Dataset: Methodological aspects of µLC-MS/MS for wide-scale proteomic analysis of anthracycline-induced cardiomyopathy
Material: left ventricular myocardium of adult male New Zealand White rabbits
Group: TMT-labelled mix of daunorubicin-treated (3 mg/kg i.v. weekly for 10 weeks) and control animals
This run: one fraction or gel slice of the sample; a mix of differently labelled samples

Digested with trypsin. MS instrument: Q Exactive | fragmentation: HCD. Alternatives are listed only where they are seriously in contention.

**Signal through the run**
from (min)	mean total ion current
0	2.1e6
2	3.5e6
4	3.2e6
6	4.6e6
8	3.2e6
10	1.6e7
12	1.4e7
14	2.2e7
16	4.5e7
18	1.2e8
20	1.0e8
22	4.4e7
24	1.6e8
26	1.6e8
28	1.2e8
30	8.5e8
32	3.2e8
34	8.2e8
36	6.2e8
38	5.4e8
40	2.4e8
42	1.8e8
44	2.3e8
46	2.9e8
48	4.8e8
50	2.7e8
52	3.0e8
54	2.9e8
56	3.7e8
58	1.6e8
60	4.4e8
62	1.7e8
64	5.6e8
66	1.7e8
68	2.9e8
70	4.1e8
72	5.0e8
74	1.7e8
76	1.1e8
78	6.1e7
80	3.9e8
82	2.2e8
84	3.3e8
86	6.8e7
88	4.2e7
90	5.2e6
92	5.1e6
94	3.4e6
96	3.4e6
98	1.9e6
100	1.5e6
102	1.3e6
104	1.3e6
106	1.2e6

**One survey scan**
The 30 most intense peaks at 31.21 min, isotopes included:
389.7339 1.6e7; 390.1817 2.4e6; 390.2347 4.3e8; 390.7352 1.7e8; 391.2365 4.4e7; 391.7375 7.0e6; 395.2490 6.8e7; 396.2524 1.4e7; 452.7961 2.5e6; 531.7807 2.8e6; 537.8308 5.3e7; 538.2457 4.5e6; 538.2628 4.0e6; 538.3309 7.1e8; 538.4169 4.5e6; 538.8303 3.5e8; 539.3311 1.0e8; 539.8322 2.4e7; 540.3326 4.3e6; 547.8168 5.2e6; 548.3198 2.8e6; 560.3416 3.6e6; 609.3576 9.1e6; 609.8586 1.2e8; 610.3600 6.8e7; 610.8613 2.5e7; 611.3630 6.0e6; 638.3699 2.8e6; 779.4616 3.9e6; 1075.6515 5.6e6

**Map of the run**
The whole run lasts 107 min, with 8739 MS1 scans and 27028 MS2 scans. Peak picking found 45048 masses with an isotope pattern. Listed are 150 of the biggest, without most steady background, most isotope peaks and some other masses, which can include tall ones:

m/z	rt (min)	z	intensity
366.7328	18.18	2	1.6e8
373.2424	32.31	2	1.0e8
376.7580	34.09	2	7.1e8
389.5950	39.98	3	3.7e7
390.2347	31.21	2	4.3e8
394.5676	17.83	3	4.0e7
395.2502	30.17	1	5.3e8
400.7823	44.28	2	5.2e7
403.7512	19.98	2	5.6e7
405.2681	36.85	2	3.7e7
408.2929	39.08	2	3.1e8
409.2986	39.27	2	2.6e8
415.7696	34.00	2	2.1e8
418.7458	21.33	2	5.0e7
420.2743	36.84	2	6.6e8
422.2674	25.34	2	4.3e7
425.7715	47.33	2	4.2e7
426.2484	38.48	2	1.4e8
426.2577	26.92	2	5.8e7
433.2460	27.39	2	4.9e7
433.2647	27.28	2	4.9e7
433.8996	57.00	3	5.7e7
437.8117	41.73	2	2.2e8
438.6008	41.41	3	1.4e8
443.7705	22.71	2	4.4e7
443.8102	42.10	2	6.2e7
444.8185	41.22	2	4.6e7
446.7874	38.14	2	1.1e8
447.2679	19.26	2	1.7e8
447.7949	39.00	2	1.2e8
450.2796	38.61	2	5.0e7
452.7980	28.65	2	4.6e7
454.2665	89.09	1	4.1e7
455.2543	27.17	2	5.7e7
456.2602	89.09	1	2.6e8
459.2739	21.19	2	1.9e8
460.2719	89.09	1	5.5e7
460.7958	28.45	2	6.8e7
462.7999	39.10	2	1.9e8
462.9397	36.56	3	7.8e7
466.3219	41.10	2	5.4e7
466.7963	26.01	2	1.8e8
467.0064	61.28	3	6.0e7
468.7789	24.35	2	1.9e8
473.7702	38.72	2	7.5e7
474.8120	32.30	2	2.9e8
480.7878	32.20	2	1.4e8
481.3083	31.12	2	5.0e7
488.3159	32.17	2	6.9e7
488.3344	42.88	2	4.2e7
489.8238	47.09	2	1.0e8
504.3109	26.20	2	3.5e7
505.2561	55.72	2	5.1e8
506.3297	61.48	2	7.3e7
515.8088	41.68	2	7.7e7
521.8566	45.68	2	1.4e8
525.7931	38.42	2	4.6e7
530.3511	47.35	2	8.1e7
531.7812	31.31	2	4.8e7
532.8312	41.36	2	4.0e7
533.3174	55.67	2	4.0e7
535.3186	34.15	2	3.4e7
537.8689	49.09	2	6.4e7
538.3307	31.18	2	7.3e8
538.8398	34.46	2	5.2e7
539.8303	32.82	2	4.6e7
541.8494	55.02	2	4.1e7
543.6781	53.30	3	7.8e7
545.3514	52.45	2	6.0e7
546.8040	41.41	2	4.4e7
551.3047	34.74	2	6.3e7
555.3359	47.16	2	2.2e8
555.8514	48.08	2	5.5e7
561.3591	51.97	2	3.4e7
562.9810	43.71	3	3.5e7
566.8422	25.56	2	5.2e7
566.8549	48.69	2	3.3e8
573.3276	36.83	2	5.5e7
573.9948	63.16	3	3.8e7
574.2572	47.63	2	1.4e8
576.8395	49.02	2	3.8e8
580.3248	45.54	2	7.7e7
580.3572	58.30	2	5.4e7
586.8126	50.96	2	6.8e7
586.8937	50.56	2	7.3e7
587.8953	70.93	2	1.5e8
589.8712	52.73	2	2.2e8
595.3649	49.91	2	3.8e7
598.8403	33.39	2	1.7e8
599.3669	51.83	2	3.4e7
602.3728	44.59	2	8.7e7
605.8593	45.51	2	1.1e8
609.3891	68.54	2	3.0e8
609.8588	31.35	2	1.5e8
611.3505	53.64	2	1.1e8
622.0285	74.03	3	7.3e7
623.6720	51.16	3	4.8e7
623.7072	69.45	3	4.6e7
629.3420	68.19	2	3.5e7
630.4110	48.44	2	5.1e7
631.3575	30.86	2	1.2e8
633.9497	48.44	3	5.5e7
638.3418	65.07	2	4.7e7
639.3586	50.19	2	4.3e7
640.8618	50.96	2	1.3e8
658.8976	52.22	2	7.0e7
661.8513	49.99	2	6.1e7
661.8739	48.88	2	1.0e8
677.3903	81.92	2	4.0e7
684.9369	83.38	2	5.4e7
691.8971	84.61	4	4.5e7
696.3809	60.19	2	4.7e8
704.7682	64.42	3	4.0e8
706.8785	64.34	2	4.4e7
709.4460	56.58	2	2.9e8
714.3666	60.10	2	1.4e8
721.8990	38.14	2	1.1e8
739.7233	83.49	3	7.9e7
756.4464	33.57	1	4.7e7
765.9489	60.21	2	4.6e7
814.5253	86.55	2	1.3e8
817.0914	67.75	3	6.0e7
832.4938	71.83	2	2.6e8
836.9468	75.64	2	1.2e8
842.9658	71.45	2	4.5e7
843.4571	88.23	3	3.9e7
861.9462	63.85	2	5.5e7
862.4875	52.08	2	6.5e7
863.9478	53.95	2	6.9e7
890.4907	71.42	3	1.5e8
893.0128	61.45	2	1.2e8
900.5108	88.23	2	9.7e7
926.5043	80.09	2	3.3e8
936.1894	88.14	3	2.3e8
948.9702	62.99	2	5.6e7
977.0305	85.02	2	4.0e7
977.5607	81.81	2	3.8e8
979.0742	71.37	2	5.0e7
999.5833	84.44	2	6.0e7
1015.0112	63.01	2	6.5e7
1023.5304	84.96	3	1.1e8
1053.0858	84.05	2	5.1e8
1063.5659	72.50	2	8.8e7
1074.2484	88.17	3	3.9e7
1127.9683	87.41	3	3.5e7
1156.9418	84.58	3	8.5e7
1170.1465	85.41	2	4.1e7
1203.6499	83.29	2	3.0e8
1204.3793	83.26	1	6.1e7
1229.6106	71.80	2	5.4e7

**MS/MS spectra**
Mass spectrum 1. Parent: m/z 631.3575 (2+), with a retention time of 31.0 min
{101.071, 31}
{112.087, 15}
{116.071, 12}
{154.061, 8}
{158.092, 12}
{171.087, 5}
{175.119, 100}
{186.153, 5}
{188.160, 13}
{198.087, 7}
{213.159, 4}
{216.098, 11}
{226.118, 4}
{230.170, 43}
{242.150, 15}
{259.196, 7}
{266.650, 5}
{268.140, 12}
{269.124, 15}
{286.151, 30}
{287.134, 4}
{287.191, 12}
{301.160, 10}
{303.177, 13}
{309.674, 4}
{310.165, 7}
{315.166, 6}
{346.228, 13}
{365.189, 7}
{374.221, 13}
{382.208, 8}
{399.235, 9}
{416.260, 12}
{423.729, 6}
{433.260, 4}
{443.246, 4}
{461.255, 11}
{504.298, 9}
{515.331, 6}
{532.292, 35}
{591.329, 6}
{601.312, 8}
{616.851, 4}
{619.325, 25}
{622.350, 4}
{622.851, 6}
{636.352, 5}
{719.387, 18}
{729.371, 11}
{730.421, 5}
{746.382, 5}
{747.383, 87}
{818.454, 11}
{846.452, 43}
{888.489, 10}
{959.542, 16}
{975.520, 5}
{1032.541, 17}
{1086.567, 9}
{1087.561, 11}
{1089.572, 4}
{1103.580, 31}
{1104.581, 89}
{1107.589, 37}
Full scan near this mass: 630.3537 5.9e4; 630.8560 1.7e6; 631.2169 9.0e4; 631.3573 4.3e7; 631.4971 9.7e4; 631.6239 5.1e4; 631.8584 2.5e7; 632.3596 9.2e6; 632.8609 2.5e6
Candidate sequences:
- [TMT6plex]-GSSASQVLQR 99%
Protein: Solute carrier family 25 member 3 (SLC25A3, A0A5F9D9Z9)
Fragment annotation: immonium Q at 101.071; immonium R-NH3 at 112.087; y1-NH3 at 158.092; y1 at 175.119; int(SQ-H2O) at 198.087; int(VL) at 213.159; int(SQ) at 216.098; whole tag at 230.170; int(LQ) at 242.150; a1 at 259.196; int(ASQ-H2O) at 269.124; y2-NH3 at 286.151; int(ASQ) at 287.134; b1 at 287.191; y2 at 303.177; int(SQV) at 315.166; a2 at 346.228; b2 at 374.221; y3-NH3 at 399.235; y3 at 416.260; a3 at 433.260; b3-H2O at 443.246; b3 at 461.255; a4 at 504.298; y4 at 515.331; b4 at 532.292; a5 at 591.329; b5-H2O at 601.312; b5 at 619.325; prec-H2O++ at 622.350; prec-H2O++ M+1 at 622.851; a6 at 719.387; b6-H2O at 729.371; y6 at 730.421; b6 at 747.383; a7 at 818.454; b7 at 846.452; y8 at 888.489; b8 at 959.542; y9 at 975.520

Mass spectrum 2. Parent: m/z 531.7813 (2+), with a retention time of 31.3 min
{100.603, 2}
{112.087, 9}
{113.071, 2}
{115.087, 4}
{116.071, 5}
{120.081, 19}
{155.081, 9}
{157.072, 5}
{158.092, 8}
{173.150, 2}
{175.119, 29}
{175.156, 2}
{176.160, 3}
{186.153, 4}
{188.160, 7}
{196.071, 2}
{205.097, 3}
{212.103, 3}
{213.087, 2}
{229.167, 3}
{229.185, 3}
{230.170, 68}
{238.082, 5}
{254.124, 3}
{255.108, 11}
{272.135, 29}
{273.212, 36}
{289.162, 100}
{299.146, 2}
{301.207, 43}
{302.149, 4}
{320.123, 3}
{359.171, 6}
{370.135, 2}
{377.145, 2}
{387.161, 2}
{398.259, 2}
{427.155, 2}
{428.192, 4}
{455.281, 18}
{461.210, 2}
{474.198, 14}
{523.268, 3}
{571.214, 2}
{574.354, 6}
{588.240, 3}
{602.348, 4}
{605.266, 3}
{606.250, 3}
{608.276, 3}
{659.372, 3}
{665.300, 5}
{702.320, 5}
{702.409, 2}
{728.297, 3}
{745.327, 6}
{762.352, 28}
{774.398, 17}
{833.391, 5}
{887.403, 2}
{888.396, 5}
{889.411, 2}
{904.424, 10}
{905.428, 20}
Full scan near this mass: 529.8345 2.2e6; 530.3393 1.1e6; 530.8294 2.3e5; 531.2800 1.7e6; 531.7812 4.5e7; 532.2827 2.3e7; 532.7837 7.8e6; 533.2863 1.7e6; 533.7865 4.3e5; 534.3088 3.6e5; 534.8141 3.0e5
Candidate sequences:
- [TMT6plex]-APGFGDNR 99%
Protein: 60 kDa heat shock protein, mitochondrial (HSPD1, G1T3Y8)
Fragment annotation: immonium R-NH3 at 112.087; immonium F at 120.081; int(PG) at 155.081; y1-NH3 at 158.092; y1 at 175.119; int(GF) at 205.097; whole tag at 230.170; y2-NH3 at 272.135; a1 at 273.212; y2 at 289.162; b1 at 301.207; int(PGF) at 302.149; int(FGD) at 320.123; int(PGFG) at 359.171; int(GFGD) at 377.145; y3-NH3 at 387.161; b2 at 398.259; b3 at 455.281; y4 at 461.210; int(PGFGD) at 474.198; prec-NH3++ at 523.268; a4 at 574.354; int(PGFGDN) at 588.240; b4 at 602.348; y5 at 608.276; b5 at 659.372; y6 at 665.300; y7-NH3 at 745.327; y7 at 762.352; b6 at 774.398

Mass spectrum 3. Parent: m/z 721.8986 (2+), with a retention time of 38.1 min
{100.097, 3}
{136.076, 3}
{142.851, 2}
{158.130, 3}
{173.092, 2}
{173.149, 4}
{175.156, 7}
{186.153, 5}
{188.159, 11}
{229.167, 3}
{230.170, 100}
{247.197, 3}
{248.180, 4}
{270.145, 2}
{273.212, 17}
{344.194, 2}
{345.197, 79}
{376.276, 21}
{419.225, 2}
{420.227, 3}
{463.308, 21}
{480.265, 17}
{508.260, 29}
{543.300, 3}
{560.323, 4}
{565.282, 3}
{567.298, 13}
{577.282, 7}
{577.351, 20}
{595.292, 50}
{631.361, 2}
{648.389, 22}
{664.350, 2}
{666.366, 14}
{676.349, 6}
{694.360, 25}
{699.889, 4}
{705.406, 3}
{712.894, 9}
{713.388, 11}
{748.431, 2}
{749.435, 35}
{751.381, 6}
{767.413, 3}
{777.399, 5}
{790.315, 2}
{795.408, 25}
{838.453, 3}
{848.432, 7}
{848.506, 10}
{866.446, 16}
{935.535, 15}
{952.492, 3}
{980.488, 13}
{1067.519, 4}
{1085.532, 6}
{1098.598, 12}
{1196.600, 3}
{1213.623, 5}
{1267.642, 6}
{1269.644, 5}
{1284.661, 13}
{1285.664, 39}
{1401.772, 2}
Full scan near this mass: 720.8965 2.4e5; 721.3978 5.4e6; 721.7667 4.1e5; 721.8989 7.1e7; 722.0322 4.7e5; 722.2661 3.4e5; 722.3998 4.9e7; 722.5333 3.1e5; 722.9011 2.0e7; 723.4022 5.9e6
Candidate sequences:
- [TMT6plex]-DYSVTANSK[TMT6plex] 99%
Protein: L-lactate dehydrogenase (LDHB, A0A5F9DPL1)
Fragment annotation: immonium Y at 136.076; int(TA) at 173.092; whole tag at 230.170; b1 at 345.197; y1 at 376.276; y2 at 463.308; a2 at 480.265; b2 at 508.260; y3-NH3 at 560.323; a3 at 567.298; b3-H2O at 577.282; y3 at 577.351; b3 at 595.292; y4-NH3 at 631.361; y4 at 648.389; a4 at 666.366; b4-H2O at 676.349; b4 at 694.360; prec-H2O++ at 712.894; prec-NH3++ at 713.388; y5 at 749.435; a5 at 767.413; b5-H2O at 777.399; b5 at 795.408; a6 at 838.453; b6-H2O at 848.432; y6 at 848.506; b6 at 866.446; y7 at 935.535; a7 at 952.492; b7 at 980.488; b8 at 1067.519; y8 at 1098.598

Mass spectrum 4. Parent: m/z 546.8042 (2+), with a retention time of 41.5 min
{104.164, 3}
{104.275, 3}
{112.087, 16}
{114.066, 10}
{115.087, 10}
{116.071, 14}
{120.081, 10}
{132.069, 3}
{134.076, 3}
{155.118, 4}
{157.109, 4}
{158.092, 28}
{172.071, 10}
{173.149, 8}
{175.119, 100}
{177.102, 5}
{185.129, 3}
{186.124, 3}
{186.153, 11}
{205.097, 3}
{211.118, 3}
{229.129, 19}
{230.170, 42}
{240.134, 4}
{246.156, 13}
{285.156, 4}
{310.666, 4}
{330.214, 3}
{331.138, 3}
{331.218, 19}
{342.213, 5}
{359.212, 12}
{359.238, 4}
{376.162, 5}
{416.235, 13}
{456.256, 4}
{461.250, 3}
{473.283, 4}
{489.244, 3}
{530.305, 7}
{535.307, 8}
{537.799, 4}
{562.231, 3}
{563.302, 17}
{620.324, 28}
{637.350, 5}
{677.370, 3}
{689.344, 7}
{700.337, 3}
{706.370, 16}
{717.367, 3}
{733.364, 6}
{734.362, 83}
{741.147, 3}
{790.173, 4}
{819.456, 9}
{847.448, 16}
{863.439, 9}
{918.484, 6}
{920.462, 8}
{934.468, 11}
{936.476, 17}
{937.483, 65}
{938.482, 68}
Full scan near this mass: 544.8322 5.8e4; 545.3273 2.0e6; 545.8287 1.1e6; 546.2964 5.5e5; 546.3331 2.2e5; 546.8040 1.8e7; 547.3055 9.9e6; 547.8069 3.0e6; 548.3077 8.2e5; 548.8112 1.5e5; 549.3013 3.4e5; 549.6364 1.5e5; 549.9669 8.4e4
Candidate sequences:
- [TMT6plex]-EGFGNIAR 99%
Protein: Fibrinogen beta chain (FGB, G1T0W8)
Fragment annotation: immonium R-NH3 at 112.087; immonium F at 120.081; y1-H2O at 157.109; y1-NH3 at 158.092; int(GN) at 172.071; y1 at 175.119; int(GF-CO) at 177.102; int(IA) at 185.129; int(GF) at 205.097; y2-NH3 at 229.129; whole tag at 230.170; y2 at 246.156; int(GNI) at 285.156; a1 at 331.218; y3-NH3 at 342.213; b1 at 359.212; y3 at 359.238; int(GFGN) at 376.162; b2 at 416.235; y4-NH3 at 456.256; y4 at 473.283; y5 at 530.305; a3 at 535.307; prec-H2O++ at 537.799; b3 at 563.302; b4 at 620.324; y6 at 677.370; a5 at 706.370; y7-NH3 at 717.367; b5 at 734.362; a6 at 819.456; b6 at 847.448; b7 at 918.484

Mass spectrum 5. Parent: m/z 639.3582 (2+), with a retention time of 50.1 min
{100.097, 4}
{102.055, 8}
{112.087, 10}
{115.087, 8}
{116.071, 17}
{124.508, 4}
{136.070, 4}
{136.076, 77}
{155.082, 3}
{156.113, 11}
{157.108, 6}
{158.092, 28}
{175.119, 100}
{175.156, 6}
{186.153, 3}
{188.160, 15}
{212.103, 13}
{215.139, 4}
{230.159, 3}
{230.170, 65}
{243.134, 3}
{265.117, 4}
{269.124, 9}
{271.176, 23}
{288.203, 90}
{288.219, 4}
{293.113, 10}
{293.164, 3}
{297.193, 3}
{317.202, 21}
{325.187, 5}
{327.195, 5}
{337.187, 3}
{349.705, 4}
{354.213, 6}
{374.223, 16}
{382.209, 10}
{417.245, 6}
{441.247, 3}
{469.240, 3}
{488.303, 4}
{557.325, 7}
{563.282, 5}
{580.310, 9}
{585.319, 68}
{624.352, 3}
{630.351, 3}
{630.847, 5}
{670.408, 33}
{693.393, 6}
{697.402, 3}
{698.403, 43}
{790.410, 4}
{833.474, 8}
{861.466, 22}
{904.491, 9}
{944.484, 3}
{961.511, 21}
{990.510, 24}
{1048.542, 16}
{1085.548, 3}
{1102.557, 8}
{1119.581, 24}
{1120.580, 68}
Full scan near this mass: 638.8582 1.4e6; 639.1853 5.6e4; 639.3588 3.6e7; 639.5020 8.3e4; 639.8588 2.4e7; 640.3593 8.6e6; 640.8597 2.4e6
Candidate sequences:
- [TMT6plex]-SGPNIYELR 99%
Protein: Nipsnap homolog 2 (NIPSNAP2, G1SG31)
Fragment annotation: immonium E at 102.055; immonium R-NH3 at 112.087; immonium Y at 136.076; int(GP) at 155.082; y1-H2O at 157.108; y1-NH3 at 158.092; y1 at 175.119; int(PN) at 212.103; int(EL-CO) at 215.139; whole tag at 230.170; int(EL) at 243.134; int(YE-CO) at 265.117; int(GPN) at 269.124; y2-NH3 at 271.176; y2 at 288.203; int(YE) at 293.113; b1 at 317.202; int(PNI) at 325.187; b2 at 374.223; int(GPNI) at 382.209; y3 at 417.245; a4 at 557.325; y4-NH3 at 563.282; y4 at 580.310; b4 at 585.319; prec-H2O++ at 630.351; prec-NH3++ at 630.847; a5 at 670.408; y5 at 693.393; b5 at 698.403; y6-NH3 at 790.410; a6 at 833.474; b6 at 861.466; y7 at 904.491; y8-NH3 at 944.484; y8 at 961.511; b7 at 990.510

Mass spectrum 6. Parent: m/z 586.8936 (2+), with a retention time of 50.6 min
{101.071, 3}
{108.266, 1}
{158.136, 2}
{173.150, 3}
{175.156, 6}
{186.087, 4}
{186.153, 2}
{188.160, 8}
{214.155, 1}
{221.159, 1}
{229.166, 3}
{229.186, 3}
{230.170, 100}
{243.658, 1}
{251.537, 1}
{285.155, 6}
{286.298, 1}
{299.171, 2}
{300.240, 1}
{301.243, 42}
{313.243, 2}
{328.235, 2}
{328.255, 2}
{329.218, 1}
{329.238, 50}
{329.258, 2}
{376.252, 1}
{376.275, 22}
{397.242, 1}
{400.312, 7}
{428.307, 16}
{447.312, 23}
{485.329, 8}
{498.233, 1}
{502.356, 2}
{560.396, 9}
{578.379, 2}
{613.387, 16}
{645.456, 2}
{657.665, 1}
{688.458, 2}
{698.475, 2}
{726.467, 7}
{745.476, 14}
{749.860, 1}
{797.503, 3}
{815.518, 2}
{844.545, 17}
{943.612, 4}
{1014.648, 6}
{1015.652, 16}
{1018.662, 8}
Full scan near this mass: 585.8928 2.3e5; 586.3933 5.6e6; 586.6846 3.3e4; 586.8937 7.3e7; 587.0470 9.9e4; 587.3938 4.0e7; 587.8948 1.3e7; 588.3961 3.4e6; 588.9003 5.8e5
Candidate sequences:
- [TMT6plex]-VVGQLAK[TMT6plex] 90%
- [TMT6plex]-VVGQIAK[TMT6plex] 5%
Leucine and isoleucine cannot be told apart here.
Protein: Succinate--CoA ligase [GDP-forming] subunit beta, mitochondrial (SUCLG2, A0A5F9D3E7)
Fragment annotation (best match): immonium Q at 101.071; int(GQ) at 186.087; whole tag at 230.170; int(VGQ) at 285.155; int(GQL) at 299.171; a1 at 301.243; b1 at 329.238; y1 at 376.275; a2 at 400.312; b2 at 428.307; y2 at 447.312; b3 at 485.329; y3 at 560.396; prec-NH3++ at 578.379; b4 at 613.387; y4 at 688.458; a5 at 698.475; b5 at 726.467; y5 at 745.476; b6 at 797.503; y6 at 844.545

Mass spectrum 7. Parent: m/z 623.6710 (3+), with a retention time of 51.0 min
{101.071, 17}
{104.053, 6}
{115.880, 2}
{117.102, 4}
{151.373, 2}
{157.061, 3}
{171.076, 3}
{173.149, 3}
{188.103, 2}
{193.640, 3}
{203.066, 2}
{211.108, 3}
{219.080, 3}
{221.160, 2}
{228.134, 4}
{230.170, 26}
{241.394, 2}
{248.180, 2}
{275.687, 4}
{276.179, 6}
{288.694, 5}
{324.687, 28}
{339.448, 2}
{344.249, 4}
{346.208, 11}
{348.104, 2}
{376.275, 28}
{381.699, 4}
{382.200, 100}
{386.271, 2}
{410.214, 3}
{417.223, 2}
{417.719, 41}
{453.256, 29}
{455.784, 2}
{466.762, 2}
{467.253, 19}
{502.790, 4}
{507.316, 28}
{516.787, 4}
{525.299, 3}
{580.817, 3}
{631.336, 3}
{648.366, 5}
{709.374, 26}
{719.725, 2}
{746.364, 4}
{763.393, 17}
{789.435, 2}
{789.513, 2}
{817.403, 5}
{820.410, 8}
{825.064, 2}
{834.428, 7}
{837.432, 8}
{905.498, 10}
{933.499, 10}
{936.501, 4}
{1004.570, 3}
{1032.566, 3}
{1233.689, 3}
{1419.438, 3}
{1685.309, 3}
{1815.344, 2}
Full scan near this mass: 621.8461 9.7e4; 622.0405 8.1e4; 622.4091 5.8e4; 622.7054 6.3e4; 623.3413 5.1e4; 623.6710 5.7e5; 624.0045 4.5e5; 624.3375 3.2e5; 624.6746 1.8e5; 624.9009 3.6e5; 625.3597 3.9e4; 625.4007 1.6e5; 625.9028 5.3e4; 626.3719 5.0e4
Candidate sequences:
- [TMT6plex]-RFDDAVVQSDMK[TMT6plex] 99%
Protein: CXADR-like membrane protein (HSPA8, A0A5F9C6Y7)
Fragment annotation: immonium Q at 101.071; immonium M at 104.053; b1++ at 193.640; int(SD) at 203.066; int(VQ) at 228.134; whole tag at 230.170; b3++ at 324.687; y1 at 376.275; b4++ at 382.200; b1 at 386.271; y5-H2O++ at 410.214; b5++ at 417.719; b6++ at 467.253; y2 at 507.316; b7++ at 516.787; b8++ at 580.817; b3-NH3 at 631.336; b3 at 648.366; y4 at 709.374; b4-NH3 at 746.364; b4 at 763.393; b5-NH3 at 817.403; y5-NH3 at 820.410; b5 at 834.428; y5 at 837.432; a6 at 905.498; b6 at 933.499; y6 at 936.501; a7 at 1004.570; b7 at 1032.566

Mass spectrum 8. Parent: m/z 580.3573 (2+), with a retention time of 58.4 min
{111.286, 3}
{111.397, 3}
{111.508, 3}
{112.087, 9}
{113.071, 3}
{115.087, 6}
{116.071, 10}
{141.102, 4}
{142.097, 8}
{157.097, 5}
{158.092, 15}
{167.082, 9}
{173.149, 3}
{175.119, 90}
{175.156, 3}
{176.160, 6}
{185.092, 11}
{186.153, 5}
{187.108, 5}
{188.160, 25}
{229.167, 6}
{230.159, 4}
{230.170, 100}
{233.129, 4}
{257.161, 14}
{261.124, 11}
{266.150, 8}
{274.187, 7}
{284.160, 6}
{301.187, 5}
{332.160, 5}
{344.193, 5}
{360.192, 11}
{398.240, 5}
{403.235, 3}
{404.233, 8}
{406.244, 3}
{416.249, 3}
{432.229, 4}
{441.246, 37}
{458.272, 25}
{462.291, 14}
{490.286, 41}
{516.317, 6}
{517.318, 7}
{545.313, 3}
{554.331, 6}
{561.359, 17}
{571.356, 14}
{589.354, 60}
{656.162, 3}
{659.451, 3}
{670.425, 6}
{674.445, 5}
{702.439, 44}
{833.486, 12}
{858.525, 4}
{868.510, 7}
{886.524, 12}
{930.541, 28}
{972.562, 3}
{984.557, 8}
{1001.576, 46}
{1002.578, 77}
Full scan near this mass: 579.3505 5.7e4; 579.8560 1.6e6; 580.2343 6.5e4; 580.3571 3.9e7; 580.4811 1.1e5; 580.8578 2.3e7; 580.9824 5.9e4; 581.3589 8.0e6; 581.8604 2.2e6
Candidate sequences:
- [TMT6plex]-PYVLPSVR 99%
Protein: Aspartate aminotransferase, mitochondrial (GOT2, P12345)
Fragment annotation: immonium R-NH3 at 112.087; int(PS-CO) at 157.097; y1-NH3 at 158.092; int(PS-H2O) at 167.082; y1 at 175.119; int(PS) at 185.092; int(SV) at 187.108; whole tag at 230.170; y2-NH3 at 257.161; int(PSV-H2O) at 266.150; y2 at 274.187; int(PSV) at 284.160; y3-NH3 at 344.193; y4-NH3 at 441.246; y4 at 458.272; a2 at 462.291; b2 at 490.286; y5-NH3 at 554.331; a3 at 561.359; y5 at 571.356; b3 at 589.354; y6 at 670.425; a4 at 674.445; b4 at 702.439; y7 at 833.486; a6 at 858.525; b6-H2O at 868.510; b6 at 886.524

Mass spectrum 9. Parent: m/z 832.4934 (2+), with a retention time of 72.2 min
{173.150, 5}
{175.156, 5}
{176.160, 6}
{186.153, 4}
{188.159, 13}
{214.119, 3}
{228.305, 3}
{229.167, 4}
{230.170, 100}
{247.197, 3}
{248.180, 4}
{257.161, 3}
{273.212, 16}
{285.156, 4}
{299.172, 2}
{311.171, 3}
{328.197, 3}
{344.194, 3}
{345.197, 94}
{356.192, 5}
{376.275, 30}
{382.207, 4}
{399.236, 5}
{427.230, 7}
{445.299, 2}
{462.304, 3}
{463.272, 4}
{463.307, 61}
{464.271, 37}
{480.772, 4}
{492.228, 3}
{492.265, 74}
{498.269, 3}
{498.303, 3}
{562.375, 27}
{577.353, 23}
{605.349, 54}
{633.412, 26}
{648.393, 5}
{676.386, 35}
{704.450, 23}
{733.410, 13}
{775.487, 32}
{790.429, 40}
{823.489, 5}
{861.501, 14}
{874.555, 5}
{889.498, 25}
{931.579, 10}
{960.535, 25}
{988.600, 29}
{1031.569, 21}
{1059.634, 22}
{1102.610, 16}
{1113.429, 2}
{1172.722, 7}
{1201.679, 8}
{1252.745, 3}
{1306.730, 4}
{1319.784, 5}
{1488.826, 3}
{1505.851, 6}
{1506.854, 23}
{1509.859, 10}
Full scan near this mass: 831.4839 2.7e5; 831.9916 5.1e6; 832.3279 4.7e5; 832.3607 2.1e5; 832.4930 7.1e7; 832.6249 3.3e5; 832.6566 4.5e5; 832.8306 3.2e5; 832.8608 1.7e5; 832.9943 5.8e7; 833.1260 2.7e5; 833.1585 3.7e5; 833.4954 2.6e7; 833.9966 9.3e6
Candidate sequences:
- [TMT6plex]-DFLAGGVAAAVSK[TMT6plex] 99%
Protein: ADP/ATP translocase 1 (SLC25A4, O46373)
Fragment annotation: int(GGV) at 214.119; whole tag at 230.170; int(AGGV) at 285.156; int(LAGG) at 299.172; b1 at 345.197; y1 at 376.275; y2-H2O at 445.299; y2 at 463.307; a2 at 464.271; b2 at 492.265; y3 at 562.375; a3 at 577.353; b3 at 605.349; y4 at 633.412; a4 at 648.393; b4 at 676.386; y5 at 704.450; b5 at 733.410; y6 at 775.487; b6 at 790.429; prec-H2O++ at 823.489; a7 at 861.501; y7 at 874.555; b7 at 889.498; y8 at 931.579; b8 at 960.535; y9 at 988.600; b9 at 1031.569; y10 at 1059.634; b10 at 1102.610; y11 at 1172.722; b11 at 1201.679; y12 at 1319.784

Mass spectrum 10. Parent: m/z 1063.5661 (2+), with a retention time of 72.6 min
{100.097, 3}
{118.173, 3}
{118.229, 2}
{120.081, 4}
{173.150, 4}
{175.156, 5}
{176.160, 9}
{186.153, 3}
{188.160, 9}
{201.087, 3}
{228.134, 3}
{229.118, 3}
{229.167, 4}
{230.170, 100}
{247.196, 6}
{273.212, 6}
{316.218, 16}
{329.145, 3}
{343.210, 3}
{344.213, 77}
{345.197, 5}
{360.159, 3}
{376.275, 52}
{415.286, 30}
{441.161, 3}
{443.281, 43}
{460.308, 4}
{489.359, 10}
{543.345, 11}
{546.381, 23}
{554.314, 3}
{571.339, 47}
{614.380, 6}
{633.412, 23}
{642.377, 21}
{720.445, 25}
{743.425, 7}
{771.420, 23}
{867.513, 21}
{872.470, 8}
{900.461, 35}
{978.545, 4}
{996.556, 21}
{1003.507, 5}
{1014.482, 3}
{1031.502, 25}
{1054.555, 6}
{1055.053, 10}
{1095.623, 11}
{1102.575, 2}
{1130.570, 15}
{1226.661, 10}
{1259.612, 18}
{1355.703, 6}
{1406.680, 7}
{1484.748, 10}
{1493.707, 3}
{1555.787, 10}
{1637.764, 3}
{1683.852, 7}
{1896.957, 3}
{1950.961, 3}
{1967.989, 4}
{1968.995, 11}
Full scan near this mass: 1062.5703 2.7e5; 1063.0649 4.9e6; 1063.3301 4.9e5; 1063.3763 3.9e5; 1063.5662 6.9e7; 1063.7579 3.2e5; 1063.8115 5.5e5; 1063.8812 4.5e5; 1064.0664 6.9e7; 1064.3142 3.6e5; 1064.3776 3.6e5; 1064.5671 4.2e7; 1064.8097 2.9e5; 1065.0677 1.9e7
Candidate sequences:
- [TMT6plex]-NVQAEEMVEFSSGLK[TMT6plex] 99%
Protein: ATP synthase subunit alpha (ATP5F1A, G1SKT4)
Fragment annotation: immonium F at 120.081; int(AE) at 201.087; int(VQ) at 228.134; int(VE) at 229.118; whole tag at 230.170; a1 at 316.218; int(QAE) at 329.145; b1 at 344.213; int(EMV) at 360.159; y1 at 376.275; a2 at 415.286; b2 at 443.281; y2 at 489.359; a3 at 543.345; y3 at 546.381; b3-NH3 at 554.314; b3 at 571.339; a4 at 614.380; y4 at 633.412; b4 at 642.377; y5 at 720.445; a5 at 743.425; b5 at 771.420; y6 at 867.513; a6 at 872.470; b6 at 900.461; y7-H2O at 978.545; y7 at 996.556; a7 at 1003.507; b7-NH3 at 1014.482; b7 at 1031.502; prec-H2O++ at 1054.555; prec-NH3++ at 1055.053; y8 at 1095.623; a8 at 1102.575; b8 at 1130.570; y9 at 1226.661; b9 at 1259.612; y10 at 1355.703; b10 at 1406.680; y11 at 1484.748; b11 at 1493.707; y12 at 1555.787; b13 at 1637.764; y13 at 1683.852

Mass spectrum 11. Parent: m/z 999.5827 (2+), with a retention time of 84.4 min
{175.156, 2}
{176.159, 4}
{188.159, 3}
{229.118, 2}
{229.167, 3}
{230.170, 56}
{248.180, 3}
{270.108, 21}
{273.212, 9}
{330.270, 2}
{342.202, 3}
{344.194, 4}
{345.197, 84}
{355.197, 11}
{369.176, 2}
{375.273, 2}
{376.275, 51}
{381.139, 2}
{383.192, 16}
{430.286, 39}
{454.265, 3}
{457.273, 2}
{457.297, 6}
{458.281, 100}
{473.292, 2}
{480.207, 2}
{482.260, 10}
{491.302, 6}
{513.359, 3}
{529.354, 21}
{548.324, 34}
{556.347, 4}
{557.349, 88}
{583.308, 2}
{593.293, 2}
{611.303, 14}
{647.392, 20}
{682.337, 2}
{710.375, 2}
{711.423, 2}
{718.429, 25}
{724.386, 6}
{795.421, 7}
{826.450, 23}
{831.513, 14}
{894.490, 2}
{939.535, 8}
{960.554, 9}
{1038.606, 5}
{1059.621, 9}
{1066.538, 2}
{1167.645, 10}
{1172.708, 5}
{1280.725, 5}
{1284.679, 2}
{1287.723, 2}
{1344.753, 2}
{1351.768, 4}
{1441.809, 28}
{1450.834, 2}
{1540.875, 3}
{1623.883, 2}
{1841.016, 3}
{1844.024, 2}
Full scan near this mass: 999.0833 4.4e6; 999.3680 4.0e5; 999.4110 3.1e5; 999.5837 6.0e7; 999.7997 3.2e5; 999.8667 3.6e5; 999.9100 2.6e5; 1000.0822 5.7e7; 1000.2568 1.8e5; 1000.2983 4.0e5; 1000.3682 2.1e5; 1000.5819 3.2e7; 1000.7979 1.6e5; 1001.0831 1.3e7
Candidate sequences:
- [TMT6plex]-DIVPGDIVEIAVGDK[TMT6plex] 99%
Protein: Sarcoplasmic/endoplasmic reticulum calcium ATPase 2 (ATP2A2, P20647)
Fragment annotation: int(DI) at 229.118; whole tag at 230.170; int(PGD) at 270.108; int(IVE) at 342.202; b1 at 345.197; int(VPGD) at 369.176; y1 at 376.275; int(PGDI) at 383.192; a2 at 430.286; b2 at 458.281; y2-H2O at 473.292; int(PGDIV) at 482.260; y2 at 491.302; a3 at 529.354; y3 at 548.324; b3 at 557.349; int(PGDIVE) at 611.303; y4 at 647.392; b5 at 711.423; y5 at 718.429; b6 at 826.450; y6 at 831.513; b7 at 939.535; y7 at 960.554; b8 at 1038.606; y8 at 1059.621; b9 at 1167.645; y9 at 1172.708; b10 at 1280.725; y10 at 1287.723; y11 at 1344.753; b11 at 1351.768; y12 at 1441.809; b12 at 1450.834; y13 at 1540.875

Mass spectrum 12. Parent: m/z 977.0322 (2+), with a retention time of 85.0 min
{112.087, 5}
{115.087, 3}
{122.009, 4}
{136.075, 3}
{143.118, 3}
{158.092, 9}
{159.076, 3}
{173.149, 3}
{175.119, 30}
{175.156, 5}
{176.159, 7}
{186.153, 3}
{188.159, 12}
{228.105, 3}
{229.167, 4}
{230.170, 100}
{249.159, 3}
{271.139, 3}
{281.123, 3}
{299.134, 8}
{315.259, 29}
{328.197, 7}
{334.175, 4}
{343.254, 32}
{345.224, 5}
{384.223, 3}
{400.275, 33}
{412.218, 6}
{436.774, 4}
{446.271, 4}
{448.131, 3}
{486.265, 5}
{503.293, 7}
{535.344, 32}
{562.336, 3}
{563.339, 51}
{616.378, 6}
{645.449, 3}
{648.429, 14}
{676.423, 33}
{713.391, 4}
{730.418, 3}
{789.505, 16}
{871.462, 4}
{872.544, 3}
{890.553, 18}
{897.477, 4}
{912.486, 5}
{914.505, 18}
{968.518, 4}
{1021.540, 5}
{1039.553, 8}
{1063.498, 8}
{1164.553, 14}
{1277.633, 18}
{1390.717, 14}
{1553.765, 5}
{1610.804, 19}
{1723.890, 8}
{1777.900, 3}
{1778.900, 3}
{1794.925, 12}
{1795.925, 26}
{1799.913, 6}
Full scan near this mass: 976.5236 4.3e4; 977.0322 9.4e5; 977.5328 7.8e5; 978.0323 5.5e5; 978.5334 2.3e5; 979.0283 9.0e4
Candidate sequences:
- [TMT6plex]-LGYILTC[Methylthio]PSNLGTGLR 99%
Protein: Creatine kinase S-type, mitochondrial (CKMT2, O77814) (or a close relative)
Fragment annotation: immonium R-NH3 at 112.087; immonium Y at 136.075; y1-NH3 at 158.092; int(GT) at 159.076; y1 at 175.119; whole tag at 230.170; int(PSN-H2O) at 281.123; int(PSN) at 299.134; a1 at 315.259; y3-NH3 at 328.197; int(GYI) at 334.175; b1 at 343.254; y3 at 345.224; b2 at 400.275; int(PSNL) at 412.218; y4 at 446.271; int(C[Methylthio]PSN) at 448.131; y5-NH3 at 486.265; y5 at 503.293; a3 at 535.344; b3 at 563.339; y6 at 616.378; a4 at 648.429; b4 at 676.423; y7-NH3 at 713.391; y7 at 730.418; b5 at 789.505; b6-H2O at 872.544; b6 at 890.553; y9-NH3 at 897.477; y9 at 914.505; prec-NH3++ at 968.518; b7-H2O at 1021.540; b7 at 1039.553; y10 at 1063.498; y11 at 1164.553; y12 at 1277.633; y13 at 1390.717; y15 at 1610.804

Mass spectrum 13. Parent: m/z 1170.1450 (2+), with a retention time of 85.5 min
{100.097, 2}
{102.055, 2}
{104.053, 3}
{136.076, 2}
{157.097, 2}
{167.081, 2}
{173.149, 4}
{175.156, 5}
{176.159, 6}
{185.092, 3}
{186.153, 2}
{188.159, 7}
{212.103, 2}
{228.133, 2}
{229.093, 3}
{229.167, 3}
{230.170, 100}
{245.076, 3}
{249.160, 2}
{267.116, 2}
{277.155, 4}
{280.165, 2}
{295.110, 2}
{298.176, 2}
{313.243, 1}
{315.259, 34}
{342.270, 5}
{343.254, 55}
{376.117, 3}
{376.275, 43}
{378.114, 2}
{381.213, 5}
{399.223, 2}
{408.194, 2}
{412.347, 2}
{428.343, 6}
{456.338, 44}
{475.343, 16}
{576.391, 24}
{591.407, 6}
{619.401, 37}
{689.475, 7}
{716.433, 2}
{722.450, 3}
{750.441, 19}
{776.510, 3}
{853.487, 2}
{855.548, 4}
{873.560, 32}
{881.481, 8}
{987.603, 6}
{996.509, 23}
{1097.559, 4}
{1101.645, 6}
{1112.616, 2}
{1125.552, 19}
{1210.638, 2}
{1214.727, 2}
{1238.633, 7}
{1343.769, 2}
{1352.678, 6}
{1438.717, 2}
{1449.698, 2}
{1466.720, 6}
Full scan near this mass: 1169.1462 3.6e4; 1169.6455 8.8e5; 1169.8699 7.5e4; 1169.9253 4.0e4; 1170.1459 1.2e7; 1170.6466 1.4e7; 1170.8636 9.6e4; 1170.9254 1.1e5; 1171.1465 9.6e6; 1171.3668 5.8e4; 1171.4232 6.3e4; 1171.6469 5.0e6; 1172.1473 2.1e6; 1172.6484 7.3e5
Candidate sequences:
- [TMT6plex]-ILYMMDEINNPSLTVK[TMT6plex] 99%
Protein: Cytochrome c oxidase subunit 2 (MT-CO2, P98049)
Fragment annotation: immonium E at 102.055; immonium M at 104.053; immonium Y at 136.076; int(PS-CO) at 157.097; int(PS-H2O) at 167.081; int(PS) at 185.092; int(NP) at 212.103; int(IN) at 228.133; int(NN) at 229.093; whole tag at 230.170; int(DE) at 245.076; int(LY-CO) at 249.160; int(YM-CO) at 267.116; int(LY) at 277.155; int(PSL-H2O) at 280.165; int(YM) at 295.110; int(PSL) at 298.176; a1 at 315.259; b1 at 343.254; int(MDE) at 376.117; y1 at 376.275; int(MMD) at 378.114; int(PSLT) at 399.223; int(LYM) at 408.194; a2 at 428.343; b2 at 456.338; y2 at 475.343; y3 at 576.391; a3 at 591.407; b3 at 619.401; y4 at 689.475; a4 at 722.450; b4 at 750.441; y5 at 776.510; a5 at 853.487; y6-H2O at 855.548; y6 at 873.560; b5 at 881.481; y7 at 987.603; b6 at 996.509; a7 at 1097.559; y8 at 1101.645; b7 at 1125.552; a8 at 1210.638; y9 at 1214.727; b8 at 1238.633; y10 at 1343.769; b9 at 1352.678; a10 at 1438.717; b10-NH3 at 1449.698; b10 at 1466.720

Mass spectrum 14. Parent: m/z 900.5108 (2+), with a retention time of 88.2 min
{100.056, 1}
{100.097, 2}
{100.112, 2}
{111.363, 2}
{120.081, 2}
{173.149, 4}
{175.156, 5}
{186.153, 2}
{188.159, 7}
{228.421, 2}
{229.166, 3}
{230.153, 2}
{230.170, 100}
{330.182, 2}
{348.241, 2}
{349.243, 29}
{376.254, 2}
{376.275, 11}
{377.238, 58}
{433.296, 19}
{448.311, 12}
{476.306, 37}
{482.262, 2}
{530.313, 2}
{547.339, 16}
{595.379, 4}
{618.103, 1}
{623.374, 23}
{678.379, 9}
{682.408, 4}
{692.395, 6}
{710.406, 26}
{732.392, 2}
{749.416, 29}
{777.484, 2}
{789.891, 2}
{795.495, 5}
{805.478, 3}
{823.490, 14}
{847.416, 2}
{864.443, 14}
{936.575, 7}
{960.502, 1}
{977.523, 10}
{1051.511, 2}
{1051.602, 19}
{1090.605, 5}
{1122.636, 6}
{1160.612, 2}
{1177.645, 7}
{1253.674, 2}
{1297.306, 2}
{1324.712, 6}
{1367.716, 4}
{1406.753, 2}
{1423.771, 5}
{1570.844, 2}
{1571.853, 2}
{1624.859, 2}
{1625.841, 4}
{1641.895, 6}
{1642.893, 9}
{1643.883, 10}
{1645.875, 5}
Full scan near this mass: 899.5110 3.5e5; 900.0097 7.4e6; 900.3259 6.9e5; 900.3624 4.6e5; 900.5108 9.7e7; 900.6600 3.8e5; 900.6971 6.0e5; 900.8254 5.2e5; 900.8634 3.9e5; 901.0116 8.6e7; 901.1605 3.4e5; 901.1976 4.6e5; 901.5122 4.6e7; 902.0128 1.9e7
Candidate sequences:
- [TMT6plex]-FVFSLLDAMNGK[TMT6plex] 99%
Protein: Malate dehydrogenase (MDH2, U3KMH9)
Fragment annotation: immonium F at 120.081; whole tag at 230.170; a1 at 349.243; y1 at 376.275; b1 at 377.238; y2 at 433.296; a2 at 448.311; b2 at 476.306; y3-NH3 at 530.313; y3 at 547.339; a3 at 595.379; b3 at 623.374; y4 at 678.379; a4 at 682.408; b4-H2O at 692.395; b4 at 710.406; y5-NH3 at 732.392; y5 at 749.416; a5 at 795.495; b5-H2O at 805.478; b5 at 823.490; y6-NH3 at 847.416; y6 at 864.443; b6 at 936.575; y7-NH3 at 960.502; y7 at 977.523; b7 at 1051.602; y8 at 1090.605; b8 at 1122.636; y9-NH3 at 1160.612; y9 at 1177.645; b9 at 1253.674; y10 at 1324.712; b10 at 1367.716; y11 at 1423.771

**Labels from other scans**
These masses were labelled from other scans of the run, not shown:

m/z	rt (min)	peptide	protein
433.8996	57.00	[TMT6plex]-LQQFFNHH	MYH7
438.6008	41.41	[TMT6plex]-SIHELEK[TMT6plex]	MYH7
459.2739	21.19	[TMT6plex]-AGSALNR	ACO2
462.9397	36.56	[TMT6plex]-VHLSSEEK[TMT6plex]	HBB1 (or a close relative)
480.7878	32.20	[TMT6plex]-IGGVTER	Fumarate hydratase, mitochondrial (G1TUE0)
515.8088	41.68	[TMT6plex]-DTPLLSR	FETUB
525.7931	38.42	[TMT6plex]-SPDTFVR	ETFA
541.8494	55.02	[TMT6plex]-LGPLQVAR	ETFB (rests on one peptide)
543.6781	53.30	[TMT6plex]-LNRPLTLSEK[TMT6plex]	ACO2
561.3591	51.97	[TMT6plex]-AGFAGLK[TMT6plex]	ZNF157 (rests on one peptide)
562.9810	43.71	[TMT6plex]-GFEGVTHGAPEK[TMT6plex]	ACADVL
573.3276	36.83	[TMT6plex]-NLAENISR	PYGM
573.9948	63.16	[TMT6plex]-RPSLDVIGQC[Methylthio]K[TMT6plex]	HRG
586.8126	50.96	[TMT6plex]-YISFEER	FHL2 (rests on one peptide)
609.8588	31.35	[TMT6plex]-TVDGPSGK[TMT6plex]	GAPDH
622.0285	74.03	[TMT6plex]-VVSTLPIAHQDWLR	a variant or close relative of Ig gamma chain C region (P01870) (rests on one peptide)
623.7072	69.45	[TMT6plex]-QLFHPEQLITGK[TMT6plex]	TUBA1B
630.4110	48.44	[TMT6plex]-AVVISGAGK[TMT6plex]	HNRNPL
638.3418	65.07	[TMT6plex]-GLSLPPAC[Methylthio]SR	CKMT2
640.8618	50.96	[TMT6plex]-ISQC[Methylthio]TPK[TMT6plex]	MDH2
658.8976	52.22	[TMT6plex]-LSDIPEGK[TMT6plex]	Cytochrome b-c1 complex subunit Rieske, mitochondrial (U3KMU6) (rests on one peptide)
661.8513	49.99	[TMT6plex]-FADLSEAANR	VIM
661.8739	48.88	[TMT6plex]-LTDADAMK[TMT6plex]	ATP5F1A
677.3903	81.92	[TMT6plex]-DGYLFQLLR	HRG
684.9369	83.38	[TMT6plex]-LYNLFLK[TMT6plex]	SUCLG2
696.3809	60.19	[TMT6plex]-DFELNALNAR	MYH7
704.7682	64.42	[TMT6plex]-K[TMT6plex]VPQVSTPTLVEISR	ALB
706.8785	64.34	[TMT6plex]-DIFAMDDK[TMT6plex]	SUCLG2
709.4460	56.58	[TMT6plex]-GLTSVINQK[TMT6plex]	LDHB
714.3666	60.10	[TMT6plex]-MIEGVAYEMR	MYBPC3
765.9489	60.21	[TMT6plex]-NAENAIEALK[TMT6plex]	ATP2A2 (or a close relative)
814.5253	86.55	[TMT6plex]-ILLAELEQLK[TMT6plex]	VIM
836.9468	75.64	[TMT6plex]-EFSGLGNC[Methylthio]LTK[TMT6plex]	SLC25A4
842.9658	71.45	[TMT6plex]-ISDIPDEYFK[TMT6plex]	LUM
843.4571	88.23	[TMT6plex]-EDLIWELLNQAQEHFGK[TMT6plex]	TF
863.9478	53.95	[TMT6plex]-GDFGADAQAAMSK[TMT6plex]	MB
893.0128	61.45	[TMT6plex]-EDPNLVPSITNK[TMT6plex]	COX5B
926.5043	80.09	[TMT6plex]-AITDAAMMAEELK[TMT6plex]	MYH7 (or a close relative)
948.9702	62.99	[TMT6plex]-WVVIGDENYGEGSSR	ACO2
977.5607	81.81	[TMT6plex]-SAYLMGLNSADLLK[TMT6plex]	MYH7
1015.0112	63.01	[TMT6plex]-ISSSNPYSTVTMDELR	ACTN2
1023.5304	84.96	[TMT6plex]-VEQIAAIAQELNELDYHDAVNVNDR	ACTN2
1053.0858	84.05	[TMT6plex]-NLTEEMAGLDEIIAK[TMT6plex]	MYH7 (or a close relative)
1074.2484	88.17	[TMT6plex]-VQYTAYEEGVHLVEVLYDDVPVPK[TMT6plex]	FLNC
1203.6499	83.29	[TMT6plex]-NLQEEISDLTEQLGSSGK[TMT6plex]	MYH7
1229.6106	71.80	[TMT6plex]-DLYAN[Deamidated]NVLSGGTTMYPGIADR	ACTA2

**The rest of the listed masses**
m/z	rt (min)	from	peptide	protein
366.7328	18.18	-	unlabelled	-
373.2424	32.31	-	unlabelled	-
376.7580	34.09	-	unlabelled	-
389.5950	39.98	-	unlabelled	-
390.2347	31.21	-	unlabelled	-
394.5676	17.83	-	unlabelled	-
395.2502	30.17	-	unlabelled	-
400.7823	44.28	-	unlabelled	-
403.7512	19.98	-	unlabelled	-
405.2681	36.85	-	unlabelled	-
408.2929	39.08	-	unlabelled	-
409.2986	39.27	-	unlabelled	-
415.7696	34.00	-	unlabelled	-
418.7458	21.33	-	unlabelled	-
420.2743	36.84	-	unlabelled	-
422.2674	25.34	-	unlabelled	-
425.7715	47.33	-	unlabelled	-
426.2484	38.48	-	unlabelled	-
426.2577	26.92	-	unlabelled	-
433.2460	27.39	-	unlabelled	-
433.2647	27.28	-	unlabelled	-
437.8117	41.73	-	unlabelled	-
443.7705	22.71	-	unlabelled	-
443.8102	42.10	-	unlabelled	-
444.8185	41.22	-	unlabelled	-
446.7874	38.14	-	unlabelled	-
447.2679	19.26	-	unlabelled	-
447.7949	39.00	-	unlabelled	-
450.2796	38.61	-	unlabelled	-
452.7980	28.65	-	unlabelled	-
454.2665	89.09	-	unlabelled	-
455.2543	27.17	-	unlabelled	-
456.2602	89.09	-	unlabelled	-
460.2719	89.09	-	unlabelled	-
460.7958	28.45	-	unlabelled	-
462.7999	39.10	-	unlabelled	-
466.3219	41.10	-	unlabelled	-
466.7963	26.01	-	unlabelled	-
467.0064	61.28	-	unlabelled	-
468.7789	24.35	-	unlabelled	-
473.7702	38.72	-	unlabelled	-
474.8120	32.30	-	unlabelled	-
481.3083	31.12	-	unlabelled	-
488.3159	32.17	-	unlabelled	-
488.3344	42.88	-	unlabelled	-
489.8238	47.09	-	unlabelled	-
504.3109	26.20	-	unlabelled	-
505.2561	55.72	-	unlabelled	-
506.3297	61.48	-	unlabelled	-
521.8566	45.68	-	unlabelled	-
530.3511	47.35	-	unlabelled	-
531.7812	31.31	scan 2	[TMT6plex]-APGFGDNR	HSPD1
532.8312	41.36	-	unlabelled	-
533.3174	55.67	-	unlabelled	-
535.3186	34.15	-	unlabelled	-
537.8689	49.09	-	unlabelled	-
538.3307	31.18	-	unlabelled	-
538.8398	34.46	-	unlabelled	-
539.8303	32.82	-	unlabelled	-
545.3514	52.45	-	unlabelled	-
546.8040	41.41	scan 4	[TMT6plex]-EGFGNIAR	FGB
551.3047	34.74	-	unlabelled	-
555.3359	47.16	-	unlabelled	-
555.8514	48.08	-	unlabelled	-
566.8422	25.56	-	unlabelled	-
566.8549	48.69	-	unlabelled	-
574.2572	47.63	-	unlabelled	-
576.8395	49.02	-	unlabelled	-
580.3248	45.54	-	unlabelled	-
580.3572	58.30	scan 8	[TMT6plex]-PYVLPSVR	GOT2
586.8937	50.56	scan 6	[TMT6plex]-VVGQLAK[TMT6plex]	SUCLG2
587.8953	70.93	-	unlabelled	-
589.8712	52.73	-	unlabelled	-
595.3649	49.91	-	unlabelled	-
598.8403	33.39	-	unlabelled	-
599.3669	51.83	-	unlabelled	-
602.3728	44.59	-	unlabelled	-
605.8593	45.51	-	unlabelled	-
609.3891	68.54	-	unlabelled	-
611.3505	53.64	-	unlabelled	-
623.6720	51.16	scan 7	[TMT6plex]-RFDDAVVQSDMK[TMT6plex]	HSPA8
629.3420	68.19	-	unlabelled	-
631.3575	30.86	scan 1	[TMT6plex]-GSSASQVLQR	SLC25A3
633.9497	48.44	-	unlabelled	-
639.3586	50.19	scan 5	[TMT6plex]-SGPNIYELR	NIPSNAP2
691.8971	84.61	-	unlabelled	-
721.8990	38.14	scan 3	[TMT6plex]-DYSVTANSK[TMT6plex]	LDHB
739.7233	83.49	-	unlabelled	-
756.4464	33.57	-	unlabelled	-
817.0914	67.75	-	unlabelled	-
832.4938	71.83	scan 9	[TMT6plex]-DFLAGGVAAAVSK[TMT6plex]	SLC25A4
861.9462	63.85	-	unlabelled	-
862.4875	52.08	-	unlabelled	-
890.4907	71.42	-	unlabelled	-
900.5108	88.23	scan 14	[TMT6plex]-FVFSLLDAMNGK[TMT6plex]	MDH2
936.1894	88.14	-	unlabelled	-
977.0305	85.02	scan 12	[TMT6plex]-LGYILTC[Methylthio]PSNLGTGLR	CKMT2 (or a close relative)
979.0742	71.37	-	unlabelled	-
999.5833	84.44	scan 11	[TMT6plex]-DIVPGDIVEIAVGDK[TMT6plex]	ATP2A2
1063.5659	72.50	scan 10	[TMT6plex]-NVQAEEMVEFSSGLK[TMT6plex]	ATP5F1A
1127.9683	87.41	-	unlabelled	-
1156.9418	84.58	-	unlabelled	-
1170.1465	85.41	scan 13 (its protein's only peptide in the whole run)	[TMT6plex]-ILYMMDEINNPSLTVK[TMT6plex]	MT-CO2 (rests on one peptide)
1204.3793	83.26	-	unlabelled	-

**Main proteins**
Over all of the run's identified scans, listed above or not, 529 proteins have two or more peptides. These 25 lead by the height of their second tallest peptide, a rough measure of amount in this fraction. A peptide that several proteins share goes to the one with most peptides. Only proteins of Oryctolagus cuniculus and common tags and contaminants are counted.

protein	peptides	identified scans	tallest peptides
Myosin-7 (MYH7, G1TW48)	47	175	5.1e8 4.7e8 3.8e8
Glyceraldehyde-3-phosphate dehydrogenase (GAPDH, P46406)	9	29	1.5e8 1.2e8 3.9e6
ADP/ATP translocase 1 (SLC25A4, O46373)	3	17	2.6e8 1.2e8 2.9e5
L-lactate dehydrogenase (LDHB, A0A5F9DPL1)	5	15	2.9e8 1.1e8 1.9e7
Malate dehydrogenase (MDH2, U3KMH9)	5	10	1.3e8 9.7e7 6.4e5
ATP synthase subunit alpha (ATP5F1A, G1SKT4)	12	49	1.0e8 8.8e7 7.6e7
Aconitate hydratase, mitochondrial (ACO2, G1TUX2)	7	28	1.9e8 7.8e7 5.6e7
F-actin cross-linking protein (ACTN2, G1TEM1)	12	39	1.1e8 6.5e7 6.3e6
Vimentin (VIM, G1SWS9)	7	13	1.3e8 6.1e7 3.5e6
Succinate--CoA ligase [GDP-forming] subunit beta, mitochondrial (SUCLG2, A0A5F9D3E7)	3	8	7.3e7 5.4e7 4.4e7
Sarcoplasmic/endoplasmic reticulum calcium ATPase 2 (ATP2A2, P20647)	9	22	6.0e7 4.6e7 1.7e7
Lumican (LUM, G1SP97)	3	10	6.0e7 4.5e7 8.4e5
Tubulin alpha chain (TUBA1B, A0A5F9CBL0)	4	16	4.6e7 4.1e7 5.2e5
Creatine kinase S-type, mitochondrial (CKMT2, O77814)	4	12	4.7e7 4.0e7 6.1e5
Histidine-rich glycoprotein (HRG, Q28640)	3	10	4.0e7 3.8e7 1.4e6
Myosin-binding protein C, cardiac-type (MYBPC3, A0A5F9C885)	11	39	1.4e8 3.1e7 1.1e7
Very long-chain specific acyl-CoA dehydrogenase, mitochondrial (ACADVL, G1TLK9)	5	20	3.5e7 3.1e7 8.1e6
Trifunctional enzyme subunit beta, mitochondrial (LOC100347496, G1SCE7)	3	11	3.0e7 2.8e7 8.8e5
Glycogen phosphorylase, muscle form (PYGM, P00489)	8	32	5.5e7 2.5e7 1.8e7
Albumin (ALB, P49065)	12	45	4.0e8 2.2e7 5.7e6
Pyruvate kinase PKM (PKM, P11974)	9	21	2.3e7 2.1e7 7.9e6
NADH-ubiquinone oxidoreductase 75 kDa subunit, mitochondrial (NDUFS1, G1T359)	7	18	3.4e7 2.1e7 1.9e7
Dihydrolipoyllysine-residue succinyltransferase component of 2-oxoglutarate dehydrogenase complex, mitochondrial (DLST, G1T9T5)	6	15	2.7e7 2.1e7 1.7e7
Filamin C (FLNC, A0A5F9DNN5)	12	32	3.9e7 1.9e7 1.9e7
Transthyretin (TTR, P07489)	2	13	3.4e7 1.9e7